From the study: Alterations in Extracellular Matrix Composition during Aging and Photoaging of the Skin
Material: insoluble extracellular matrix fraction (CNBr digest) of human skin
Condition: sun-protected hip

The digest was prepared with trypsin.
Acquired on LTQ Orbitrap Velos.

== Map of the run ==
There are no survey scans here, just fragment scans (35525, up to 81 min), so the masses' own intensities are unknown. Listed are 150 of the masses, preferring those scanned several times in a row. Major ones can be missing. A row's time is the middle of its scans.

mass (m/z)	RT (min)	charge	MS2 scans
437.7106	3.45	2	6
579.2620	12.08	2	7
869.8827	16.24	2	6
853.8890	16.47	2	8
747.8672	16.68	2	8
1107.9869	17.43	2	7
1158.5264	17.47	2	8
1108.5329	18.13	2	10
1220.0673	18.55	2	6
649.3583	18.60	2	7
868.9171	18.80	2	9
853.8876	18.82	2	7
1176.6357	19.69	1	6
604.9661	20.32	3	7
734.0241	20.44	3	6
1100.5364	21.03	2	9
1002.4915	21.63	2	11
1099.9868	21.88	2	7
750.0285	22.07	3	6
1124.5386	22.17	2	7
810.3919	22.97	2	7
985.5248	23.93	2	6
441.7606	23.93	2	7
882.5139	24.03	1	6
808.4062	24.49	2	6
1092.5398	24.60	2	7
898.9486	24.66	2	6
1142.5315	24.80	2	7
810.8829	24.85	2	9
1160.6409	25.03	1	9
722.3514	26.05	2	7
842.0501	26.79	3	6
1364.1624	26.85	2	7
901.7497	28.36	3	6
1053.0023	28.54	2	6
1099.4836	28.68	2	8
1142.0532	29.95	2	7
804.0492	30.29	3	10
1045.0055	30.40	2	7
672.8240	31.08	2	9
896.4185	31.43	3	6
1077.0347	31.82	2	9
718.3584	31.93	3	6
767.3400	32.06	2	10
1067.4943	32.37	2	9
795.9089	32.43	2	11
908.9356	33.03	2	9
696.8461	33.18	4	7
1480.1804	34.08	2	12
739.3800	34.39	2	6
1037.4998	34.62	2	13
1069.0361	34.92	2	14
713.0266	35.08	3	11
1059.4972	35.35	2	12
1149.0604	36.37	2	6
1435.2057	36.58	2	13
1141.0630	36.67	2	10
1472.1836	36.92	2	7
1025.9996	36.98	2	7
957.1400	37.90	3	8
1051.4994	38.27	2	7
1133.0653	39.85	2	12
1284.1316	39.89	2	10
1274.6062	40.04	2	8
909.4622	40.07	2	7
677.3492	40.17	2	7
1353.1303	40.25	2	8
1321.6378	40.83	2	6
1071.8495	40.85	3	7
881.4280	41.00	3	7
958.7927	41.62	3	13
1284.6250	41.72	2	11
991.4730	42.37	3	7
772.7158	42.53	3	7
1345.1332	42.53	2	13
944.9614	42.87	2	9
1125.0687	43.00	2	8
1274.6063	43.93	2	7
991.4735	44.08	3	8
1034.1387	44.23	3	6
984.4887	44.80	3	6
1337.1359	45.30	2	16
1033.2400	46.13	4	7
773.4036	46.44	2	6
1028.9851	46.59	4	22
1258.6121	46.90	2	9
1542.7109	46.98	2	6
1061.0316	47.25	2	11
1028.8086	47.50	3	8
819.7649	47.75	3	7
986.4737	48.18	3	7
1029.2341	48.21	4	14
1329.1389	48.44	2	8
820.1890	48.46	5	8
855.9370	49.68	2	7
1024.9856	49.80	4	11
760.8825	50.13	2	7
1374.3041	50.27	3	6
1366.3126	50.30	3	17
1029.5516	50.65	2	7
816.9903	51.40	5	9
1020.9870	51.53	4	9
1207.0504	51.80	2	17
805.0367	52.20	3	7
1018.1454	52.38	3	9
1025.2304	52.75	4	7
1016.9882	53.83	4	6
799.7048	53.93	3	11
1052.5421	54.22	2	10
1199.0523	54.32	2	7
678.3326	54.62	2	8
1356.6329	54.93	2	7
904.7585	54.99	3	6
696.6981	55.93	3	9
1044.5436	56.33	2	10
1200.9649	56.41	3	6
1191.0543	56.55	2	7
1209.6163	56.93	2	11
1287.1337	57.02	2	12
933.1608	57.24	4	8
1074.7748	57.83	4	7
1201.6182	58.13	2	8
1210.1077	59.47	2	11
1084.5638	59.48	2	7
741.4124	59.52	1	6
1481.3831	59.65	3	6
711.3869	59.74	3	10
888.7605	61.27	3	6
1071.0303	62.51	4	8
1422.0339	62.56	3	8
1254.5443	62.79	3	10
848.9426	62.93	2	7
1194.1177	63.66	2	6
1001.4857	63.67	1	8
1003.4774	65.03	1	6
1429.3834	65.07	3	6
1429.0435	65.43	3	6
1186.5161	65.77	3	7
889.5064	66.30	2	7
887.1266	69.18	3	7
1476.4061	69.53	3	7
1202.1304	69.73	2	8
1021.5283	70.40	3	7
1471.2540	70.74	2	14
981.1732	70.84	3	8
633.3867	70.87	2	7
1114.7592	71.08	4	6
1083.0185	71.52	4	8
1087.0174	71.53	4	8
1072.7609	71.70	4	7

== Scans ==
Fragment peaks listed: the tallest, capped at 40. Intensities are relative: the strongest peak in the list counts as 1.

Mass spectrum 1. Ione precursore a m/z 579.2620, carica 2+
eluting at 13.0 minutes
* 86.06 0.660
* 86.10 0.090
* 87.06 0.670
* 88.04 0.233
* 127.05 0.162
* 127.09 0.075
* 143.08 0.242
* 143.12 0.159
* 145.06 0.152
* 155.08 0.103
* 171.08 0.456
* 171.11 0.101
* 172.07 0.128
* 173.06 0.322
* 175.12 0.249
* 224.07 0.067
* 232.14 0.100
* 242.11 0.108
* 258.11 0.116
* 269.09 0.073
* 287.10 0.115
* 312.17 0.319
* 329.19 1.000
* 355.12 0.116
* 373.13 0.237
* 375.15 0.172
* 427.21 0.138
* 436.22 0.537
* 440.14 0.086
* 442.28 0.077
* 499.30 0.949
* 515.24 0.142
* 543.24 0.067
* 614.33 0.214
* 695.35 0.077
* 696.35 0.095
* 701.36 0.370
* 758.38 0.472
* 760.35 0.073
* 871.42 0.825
Candidates, best first:
1) DGNP(ox)GSDGLPGR (90%)
Interpreted peaks:
| m/z | ion |
|---|---|
| 86.10 | immonium L/I |
| 87.06 | immonium N |
| 88.04 | a1 |
| 127.09 | internal PG-CO |
| 143.08 | internal P(ox)G-CO |
| 143.12 | internal GL-CO |
| 145.06 | a2 |
| 155.08 | internal PG |
| 171.08 | internal P(ox)G |
| 171.11 | internal GL |
| 172.07 | internal GN |
| 173.06 | b2 |
| 175.12 | y1 |
| 232.14 | y2 |
| 258.11 | internal P(ox)GS |
| 269.09 | b3-H2O |
| 287.10 | b3 |
| 312.17 | y3-NH3 |
| 329.19 | y3 |
| 373.13 | internal P(ox)GSD |
| 427.21 | y9-H2O++ |
| 436.22 | y9++ |
| 440.14 | b5-NH3 |
| 442.28 | y4 |
| 499.30 | y5 |
| 543.24 | internal P(ox)GSDGL |
| 614.33 | y6 |
| 701.36 | y7 |
| 758.38 | y8 |
| 871.42 | y9 |

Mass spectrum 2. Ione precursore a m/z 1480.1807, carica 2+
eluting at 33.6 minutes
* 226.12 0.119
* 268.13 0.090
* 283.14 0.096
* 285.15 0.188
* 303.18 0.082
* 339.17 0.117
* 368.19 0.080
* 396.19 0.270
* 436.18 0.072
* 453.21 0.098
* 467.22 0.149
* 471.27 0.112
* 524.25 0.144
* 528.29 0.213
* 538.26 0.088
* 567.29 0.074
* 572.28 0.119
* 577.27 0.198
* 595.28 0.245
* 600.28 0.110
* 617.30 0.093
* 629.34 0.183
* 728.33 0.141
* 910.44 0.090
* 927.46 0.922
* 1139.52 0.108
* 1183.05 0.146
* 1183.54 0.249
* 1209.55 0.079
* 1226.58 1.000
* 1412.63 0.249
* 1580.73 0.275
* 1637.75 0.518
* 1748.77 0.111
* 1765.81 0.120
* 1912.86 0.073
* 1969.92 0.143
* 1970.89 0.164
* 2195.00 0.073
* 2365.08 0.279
Candidates, best first:
1) GPP(ox)GAAGAP(ox)GPQGFQGPAGEP(ox)GEP(ox)GQTGPAGAR (65%)
2) something unlisted (35%)
Interpreted peaks:
| m/z | ion |
|---|---|
| 226.12 | internal PQ |
| 268.13 | b3 |
| 283.14 | internal GPQ |
| 303.18 | y3 |
| 339.17 | internal PP(ox)GA |
| 368.19 | a5 |
| 396.19 | b5 |
| 453.21 | internal P(ox)GPQG |
| 467.22 | b6 |
| 471.27 | y5 |
| 524.25 | b7 |
| 528.29 | y6 |
| 567.29 | a8 |
| 577.27 | b8-H2O |
| 595.28 | b8 |
| 600.28 | internal P(ox)GPQGF |
| 629.34 | y7 |
| 910.44 | y10-NH3 |
| 927.46 | y10 |
| 1183.05 | y25++ |
| 1183.54 | y25++ M+1 |
| 1209.55 | y13-NH3 |
| 1226.58 | y13 |
| 1412.63 | y15 |
| 1580.73 | y17 |
| 1637.75 | y18 |
| 1748.77 | y19-NH3 |
| 1765.81 | y19 |
| 1912.86 | y20 |
| 2195.00 | y23 |
| 2365.08 | y25 |

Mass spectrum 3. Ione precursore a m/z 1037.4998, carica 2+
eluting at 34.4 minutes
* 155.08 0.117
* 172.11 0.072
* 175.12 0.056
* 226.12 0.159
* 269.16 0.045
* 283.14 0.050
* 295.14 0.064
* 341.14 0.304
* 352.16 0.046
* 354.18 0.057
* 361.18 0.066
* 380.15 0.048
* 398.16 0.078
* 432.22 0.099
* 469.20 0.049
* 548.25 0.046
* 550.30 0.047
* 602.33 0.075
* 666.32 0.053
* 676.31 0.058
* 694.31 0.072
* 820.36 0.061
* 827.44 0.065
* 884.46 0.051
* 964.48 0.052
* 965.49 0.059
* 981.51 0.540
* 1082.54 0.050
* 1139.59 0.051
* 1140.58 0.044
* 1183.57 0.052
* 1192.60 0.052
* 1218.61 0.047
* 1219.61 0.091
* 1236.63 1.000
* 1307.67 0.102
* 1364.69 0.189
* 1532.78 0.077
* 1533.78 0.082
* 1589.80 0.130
Candidates, best first:
1) GSPGADGPAGAPGTPGPQGIAGQ(deam)R (95%)
Interpreted peaks:
| m/z | ion |
|---|---|
| 155.08 | internal PG |
| 175.12 | y1 |
| 226.12 | internal PQ |
| 283.14 | internal GPQ |
| 341.14 | internal PGAD |
| 352.16 | b5-H2O |
| 361.18 | y3 |
| 398.16 | internal PGADG |
| 432.22 | y4 |
| 550.30 | internal PGPQGI |
| 602.33 | y6 |
| 820.36 | b11-H2O |
| 827.44 | y8 |
| 884.46 | y9 |
| 964.48 | y10-NH3 |
| 965.49 | y10-NH3 M+1 |
| 981.51 | y10 |
| 1218.61 | y13-H2O |
| 1219.61 | y13-NH3 |
| 1236.63 | y13 |
| 1307.67 | y14 |
| 1364.69 | y15 |
| 1532.78 | y17 |
| 1533.78 | y17 M+1 |
| 1589.80 | y18 |

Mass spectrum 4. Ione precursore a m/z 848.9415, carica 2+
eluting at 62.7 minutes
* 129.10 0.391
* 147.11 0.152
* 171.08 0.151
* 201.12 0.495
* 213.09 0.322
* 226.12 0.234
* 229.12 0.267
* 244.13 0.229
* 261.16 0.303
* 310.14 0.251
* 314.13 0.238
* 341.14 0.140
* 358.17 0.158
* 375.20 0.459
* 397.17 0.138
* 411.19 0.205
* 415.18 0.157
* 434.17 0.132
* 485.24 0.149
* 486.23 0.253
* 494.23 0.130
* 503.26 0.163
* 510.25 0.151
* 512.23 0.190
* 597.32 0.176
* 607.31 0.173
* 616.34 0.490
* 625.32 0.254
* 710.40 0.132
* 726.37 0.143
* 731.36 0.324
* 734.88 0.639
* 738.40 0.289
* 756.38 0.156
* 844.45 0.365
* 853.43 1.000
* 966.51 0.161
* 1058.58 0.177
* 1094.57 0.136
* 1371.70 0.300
Candidates, best first:
1) DLPPDTTLLDLQNNK (99%)
Interpreted peaks:
| m/z | ion |
|---|---|
| 129.10 | y1-H2O |
| 147.11 | y1 |
| 201.12 | a2 |
| 213.09 | internal PD |
| 229.12 | b2 |
| 244.13 | y2-NH3 |
| 261.16 | y2 |
| 310.14 | internal PPD |
| 314.13 | internal PDT |
| 358.17 | y3-NH3 |
| 375.20 | y3 |
| 411.19 | internal PPDT |
| 415.18 | internal PDTT |
| 485.24 | y4-H2O |
| 486.23 | y4-NH3 |
| 503.26 | y4 |
| 512.23 | internal PPDTT |
| 616.34 | y5 |
| 625.32 | internal PPDTTL |
| 726.37 | y13-NH3++ |
| 731.36 | y6 |
| 734.88 | y13++ |
| 844.45 | y7 |
| 853.43 | b8 |
| 966.51 | b9 |
| 1058.58 | y9 |
| 1371.70 | y12 |

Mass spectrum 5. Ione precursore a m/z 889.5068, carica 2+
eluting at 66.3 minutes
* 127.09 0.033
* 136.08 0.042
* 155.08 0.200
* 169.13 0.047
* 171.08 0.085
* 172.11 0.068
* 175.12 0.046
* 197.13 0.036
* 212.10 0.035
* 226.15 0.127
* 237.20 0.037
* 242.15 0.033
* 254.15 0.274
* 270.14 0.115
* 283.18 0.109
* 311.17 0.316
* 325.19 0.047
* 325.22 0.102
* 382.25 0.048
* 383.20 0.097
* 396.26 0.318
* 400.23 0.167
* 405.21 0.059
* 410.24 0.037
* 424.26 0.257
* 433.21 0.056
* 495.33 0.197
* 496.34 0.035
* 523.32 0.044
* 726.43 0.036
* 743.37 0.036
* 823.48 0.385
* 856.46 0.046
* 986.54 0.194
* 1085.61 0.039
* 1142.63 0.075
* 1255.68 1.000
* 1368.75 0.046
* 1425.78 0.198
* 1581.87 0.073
Candidates, best first:
1) VPGVGLP(ox)GVYPGGVLPGAR (90%)
Interpreted peaks:
| m/z | ion |
|---|---|
| 127.09 | internal PG-CO |
| 136.08 | immonium Y |
| 155.08 | internal PG |
| 169.13 | a2 |
| 171.08 | internal P(ox)G |
| 175.12 | y1 |
| 197.13 | b2 |
| 212.10 | internal PGG |
| 226.15 | a3 |
| 254.15 | b3 |
| 270.14 | internal P(ox)GV |
| 311.17 | internal PGVG |
| 382.25 | a5 |
| 383.20 | y4-NH3 |
| 400.23 | y4 |
| 410.24 | b5 |
| 424.26 | internal PGVGL |
| 433.21 | internal P(ox)GVY |
| 495.33 | a6 |
| 523.32 | b6 |
| 726.43 | y8 |
| 823.48 | y9 |
| 986.54 | y10 |
| 1085.61 | y11 |
| 1142.63 | y12 |
| 1255.68 | y13 |
| 1368.75 | y14 |
| 1425.78 | y15 |
| 1581.87 | y17 |

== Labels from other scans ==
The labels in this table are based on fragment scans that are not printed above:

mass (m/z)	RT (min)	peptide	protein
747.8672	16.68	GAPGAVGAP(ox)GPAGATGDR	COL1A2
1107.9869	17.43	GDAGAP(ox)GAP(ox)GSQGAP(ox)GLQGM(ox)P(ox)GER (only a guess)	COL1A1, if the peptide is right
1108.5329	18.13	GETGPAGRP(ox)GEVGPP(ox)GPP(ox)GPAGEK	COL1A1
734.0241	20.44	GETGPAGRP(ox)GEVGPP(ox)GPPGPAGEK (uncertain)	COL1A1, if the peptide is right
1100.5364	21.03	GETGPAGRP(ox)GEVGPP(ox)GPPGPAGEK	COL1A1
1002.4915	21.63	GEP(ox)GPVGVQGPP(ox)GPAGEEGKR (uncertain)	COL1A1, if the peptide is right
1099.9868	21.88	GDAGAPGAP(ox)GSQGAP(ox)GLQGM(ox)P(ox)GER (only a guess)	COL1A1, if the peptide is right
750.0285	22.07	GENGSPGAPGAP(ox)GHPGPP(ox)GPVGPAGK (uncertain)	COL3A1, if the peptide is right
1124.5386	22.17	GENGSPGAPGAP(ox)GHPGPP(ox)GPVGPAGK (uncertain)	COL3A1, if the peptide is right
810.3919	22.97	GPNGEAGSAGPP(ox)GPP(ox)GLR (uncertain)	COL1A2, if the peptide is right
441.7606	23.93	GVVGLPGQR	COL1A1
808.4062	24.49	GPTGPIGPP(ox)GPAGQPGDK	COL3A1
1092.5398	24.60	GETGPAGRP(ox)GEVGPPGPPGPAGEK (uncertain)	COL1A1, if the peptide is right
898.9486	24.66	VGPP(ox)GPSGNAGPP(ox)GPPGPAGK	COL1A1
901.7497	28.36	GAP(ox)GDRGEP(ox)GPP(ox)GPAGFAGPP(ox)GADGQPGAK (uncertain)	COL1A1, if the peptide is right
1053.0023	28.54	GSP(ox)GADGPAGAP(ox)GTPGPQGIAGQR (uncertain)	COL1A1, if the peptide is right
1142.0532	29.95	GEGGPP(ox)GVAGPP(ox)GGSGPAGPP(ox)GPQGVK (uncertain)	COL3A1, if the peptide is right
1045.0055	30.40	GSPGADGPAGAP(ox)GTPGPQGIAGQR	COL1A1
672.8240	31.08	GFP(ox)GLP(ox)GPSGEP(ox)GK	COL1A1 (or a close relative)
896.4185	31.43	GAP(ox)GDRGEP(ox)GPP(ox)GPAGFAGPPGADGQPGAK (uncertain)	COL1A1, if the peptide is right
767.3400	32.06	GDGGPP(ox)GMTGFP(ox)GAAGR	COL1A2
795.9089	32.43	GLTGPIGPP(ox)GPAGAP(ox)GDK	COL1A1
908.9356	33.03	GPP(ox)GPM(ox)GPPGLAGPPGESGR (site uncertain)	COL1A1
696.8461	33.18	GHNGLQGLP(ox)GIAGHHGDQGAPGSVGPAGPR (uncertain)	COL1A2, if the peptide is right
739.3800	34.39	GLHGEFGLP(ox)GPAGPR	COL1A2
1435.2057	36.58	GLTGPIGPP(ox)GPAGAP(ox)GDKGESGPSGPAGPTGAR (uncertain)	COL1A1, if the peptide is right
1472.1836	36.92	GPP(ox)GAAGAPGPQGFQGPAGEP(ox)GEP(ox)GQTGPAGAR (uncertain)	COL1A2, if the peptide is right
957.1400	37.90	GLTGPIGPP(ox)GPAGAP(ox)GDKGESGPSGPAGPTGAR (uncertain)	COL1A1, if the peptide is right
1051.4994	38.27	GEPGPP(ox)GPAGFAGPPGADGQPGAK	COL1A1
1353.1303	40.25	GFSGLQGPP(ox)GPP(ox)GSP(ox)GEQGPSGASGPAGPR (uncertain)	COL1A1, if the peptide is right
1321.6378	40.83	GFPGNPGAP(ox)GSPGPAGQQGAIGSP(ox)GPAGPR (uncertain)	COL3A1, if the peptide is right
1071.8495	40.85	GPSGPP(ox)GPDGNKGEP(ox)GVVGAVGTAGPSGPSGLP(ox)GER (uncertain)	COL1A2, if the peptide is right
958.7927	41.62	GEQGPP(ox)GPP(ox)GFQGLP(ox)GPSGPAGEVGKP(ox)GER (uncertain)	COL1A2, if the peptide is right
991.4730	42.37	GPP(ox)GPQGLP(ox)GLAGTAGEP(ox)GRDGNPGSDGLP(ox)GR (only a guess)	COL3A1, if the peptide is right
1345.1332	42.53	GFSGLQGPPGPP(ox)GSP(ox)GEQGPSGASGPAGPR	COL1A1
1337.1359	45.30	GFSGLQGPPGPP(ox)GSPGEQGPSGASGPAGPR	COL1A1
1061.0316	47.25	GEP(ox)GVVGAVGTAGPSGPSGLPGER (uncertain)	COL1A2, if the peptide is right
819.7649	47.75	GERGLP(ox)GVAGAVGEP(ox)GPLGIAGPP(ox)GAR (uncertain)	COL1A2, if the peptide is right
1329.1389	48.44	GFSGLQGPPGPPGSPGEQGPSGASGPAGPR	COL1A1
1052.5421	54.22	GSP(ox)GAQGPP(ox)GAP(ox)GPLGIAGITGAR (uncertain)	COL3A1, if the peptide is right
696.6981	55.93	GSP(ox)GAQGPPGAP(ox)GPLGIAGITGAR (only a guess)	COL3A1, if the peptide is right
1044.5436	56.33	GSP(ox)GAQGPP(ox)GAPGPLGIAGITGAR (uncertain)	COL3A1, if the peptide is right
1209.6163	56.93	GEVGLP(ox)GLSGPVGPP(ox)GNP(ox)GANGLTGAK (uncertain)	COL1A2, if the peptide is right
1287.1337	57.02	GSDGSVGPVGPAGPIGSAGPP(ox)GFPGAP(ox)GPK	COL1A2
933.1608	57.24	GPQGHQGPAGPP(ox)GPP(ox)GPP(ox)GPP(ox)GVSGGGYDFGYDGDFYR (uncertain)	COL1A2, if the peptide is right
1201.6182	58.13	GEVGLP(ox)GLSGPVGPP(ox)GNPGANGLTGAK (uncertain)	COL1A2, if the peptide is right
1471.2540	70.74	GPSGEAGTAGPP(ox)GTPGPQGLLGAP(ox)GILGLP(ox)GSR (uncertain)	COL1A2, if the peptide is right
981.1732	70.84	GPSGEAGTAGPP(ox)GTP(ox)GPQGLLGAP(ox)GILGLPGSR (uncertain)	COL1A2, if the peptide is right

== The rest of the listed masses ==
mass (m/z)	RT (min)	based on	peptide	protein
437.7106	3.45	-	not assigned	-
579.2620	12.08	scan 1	DGNP(ox)GSDGLPGR	COL3A1
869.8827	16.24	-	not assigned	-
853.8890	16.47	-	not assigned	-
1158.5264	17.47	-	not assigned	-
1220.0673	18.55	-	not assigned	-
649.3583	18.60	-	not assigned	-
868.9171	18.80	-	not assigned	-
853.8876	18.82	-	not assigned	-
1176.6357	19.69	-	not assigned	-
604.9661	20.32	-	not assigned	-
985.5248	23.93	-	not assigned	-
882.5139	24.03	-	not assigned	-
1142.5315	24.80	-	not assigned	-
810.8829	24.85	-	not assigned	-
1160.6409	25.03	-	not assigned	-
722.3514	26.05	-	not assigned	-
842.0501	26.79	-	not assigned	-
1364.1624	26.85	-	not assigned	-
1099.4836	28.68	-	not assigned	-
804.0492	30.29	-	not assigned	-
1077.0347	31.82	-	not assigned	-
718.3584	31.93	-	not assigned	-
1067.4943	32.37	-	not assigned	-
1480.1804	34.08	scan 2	GPP(ox)GAAGAP(ox)GPQGFQGPAGEP(ox)GEP(ox)GQTGPAGAR (uncertain)	COL1A2, if the peptide is right
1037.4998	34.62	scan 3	GSPGADGPAGAPGTPGPQGIAGQ(deam)R	COL1A1
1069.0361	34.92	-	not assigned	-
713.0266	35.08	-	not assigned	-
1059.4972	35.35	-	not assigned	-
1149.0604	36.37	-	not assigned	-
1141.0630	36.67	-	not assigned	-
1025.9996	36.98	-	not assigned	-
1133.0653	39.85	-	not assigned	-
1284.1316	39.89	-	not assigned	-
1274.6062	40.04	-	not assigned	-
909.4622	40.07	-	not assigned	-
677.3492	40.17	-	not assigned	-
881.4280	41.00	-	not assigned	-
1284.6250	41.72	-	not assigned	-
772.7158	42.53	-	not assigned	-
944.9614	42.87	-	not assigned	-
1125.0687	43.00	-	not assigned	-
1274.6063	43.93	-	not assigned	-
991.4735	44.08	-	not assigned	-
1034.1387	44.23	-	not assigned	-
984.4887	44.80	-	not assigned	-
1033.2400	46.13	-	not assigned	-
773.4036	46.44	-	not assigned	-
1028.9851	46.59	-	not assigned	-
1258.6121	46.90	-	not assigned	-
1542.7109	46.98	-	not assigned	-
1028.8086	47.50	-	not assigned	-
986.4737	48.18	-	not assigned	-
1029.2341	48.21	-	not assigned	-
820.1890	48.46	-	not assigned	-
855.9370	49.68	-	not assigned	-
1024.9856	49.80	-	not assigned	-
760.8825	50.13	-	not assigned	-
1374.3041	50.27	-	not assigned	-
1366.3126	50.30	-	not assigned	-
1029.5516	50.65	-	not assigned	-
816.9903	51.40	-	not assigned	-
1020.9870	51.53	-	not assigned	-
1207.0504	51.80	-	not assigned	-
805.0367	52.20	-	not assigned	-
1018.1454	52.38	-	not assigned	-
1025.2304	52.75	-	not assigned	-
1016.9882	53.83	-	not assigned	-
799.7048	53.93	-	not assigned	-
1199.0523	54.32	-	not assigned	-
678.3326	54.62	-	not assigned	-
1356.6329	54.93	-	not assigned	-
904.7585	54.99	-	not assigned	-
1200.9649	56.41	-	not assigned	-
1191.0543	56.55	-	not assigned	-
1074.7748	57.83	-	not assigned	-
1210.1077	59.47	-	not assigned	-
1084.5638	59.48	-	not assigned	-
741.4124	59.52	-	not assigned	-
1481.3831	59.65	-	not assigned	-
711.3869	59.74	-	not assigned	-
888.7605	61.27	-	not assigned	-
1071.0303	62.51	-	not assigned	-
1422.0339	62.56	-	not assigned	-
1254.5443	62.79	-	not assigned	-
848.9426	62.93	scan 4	DLPPDTTLLDLQNNK	DCN
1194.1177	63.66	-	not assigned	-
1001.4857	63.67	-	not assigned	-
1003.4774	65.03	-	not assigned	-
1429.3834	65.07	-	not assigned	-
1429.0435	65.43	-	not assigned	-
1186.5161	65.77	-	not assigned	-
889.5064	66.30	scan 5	VPGVGLP(ox)GVYPGGVLPGAR	ELN
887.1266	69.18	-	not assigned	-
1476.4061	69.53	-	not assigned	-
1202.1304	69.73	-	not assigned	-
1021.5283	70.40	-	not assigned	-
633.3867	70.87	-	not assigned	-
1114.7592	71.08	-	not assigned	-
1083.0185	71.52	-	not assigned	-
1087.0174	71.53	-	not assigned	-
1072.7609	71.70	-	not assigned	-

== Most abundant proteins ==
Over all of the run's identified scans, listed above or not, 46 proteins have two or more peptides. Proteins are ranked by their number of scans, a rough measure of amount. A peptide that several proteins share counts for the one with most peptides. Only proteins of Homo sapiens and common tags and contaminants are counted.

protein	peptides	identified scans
Collagen alpha-1(I) chain (COL1A1, P02452)	147	936
Collagen alpha-2(I) chain (COL1A2, P08123)	119	705
Collagen alpha-1(III) chain (COL3A1, P02461)	76	454
Keratin, type I cytoskeletal 10 (KRT10, P13645)	27	52
Collagen alpha-3(VI) chain (COL6A3, P12111)	32	45
Keratin, type II cytoskeletal 2 epidermal (KRT2, P35908)	26	40
Elastin (ELN, P15502)	19	34
Keratin, type II cytoskeletal 1 (KRT1, P04264)	17	30
Collagen alpha-1(V) chain (COL5A1, P20908)	5	18
Decorin (DCN, P07585)	7	15
Keratin, type II cytoskeletal 5 (KRT5, P13647)	9	13
Keratin, type I cytoskeletal 14 (KRT14, P02533)	12	12
Collagen alpha-1(VI) chain (COL6A1, P12109)	7	10
Collagen alpha-2(V) chain (COL5A2, P05997)	7	10
Periostin (POSTN, Q15063)	8	9
Trypsin (P00761, Sus scrofa), a common contaminant	4	8
Desmoplakin (DSP, P15924)	7	7
Vimentin (VIM, P08670)	7	7
Collagen alpha-1(VII) chain (COL7A1, Q02388)	7	7
Basement membrane-specific heparan sulfate proteoglycan core protein (HSPG2, P98160)	6	7
Lumican (LUM, P51884)	5	7
Mimecan (OGN, P20774)	6	6
Serum amyloid P-component (APCS, P02743)	5	6
Collagen alpha-2(VI) chain (COL6A2, P12110)	5	5
Serine protease HTRA1 (HTRA1, Q92743)	5	5
Fibrillin-1 (FBN1, P35555)	5	5
Biglycan (BGN, P21810)	5	5
Histone H4 (H4C1, P62805)	4	5
Keratin, type I cuticular Ha1 (KRT31, Q15323) (or a close relative)	4	5
Albumin (ALB, P02768)	4	5
Fibulin-2 (FBLN2, P98095)	3	4
Collagen alpha-2(IV) chain (COL4A2, P08572)	2	4
Fibulin-5 (FBLN5, Q9UBX5)	3	3
Epiplakin (EPPK1, P58107)	3	3
Keratin, type II cuticular Hb3 (KRT83, P78385) (or a close relative)	3	3
Clusterin (CLU, P10909)	2	3
Complement C4-A (C4A, P0C0L4)	2	3
Desmocollin-3 (DSC3, Q14574)	2	3
Histone H3.3 (H3-3A, P84243) (or a close relative)	2	2
Galectin-7 (LGALS7, P47929)	2	2
Hemoglobin subunit delta (HBD, P02042) (or a close relative)	2	2
Keratin, type I cytoskeletal 9 (KRT9, P35527)	2	2
Collagen alpha-1(IV) chain (COL4A1, P02462)	2	2
Vitronectin (VTN, P04004)	2	2
Tubulin alpha-1B chain (TUBA1B, P68363) (or a close relative)	2	2
Keratin, type I cuticular Ha4 (KRT34, O76011)	2	2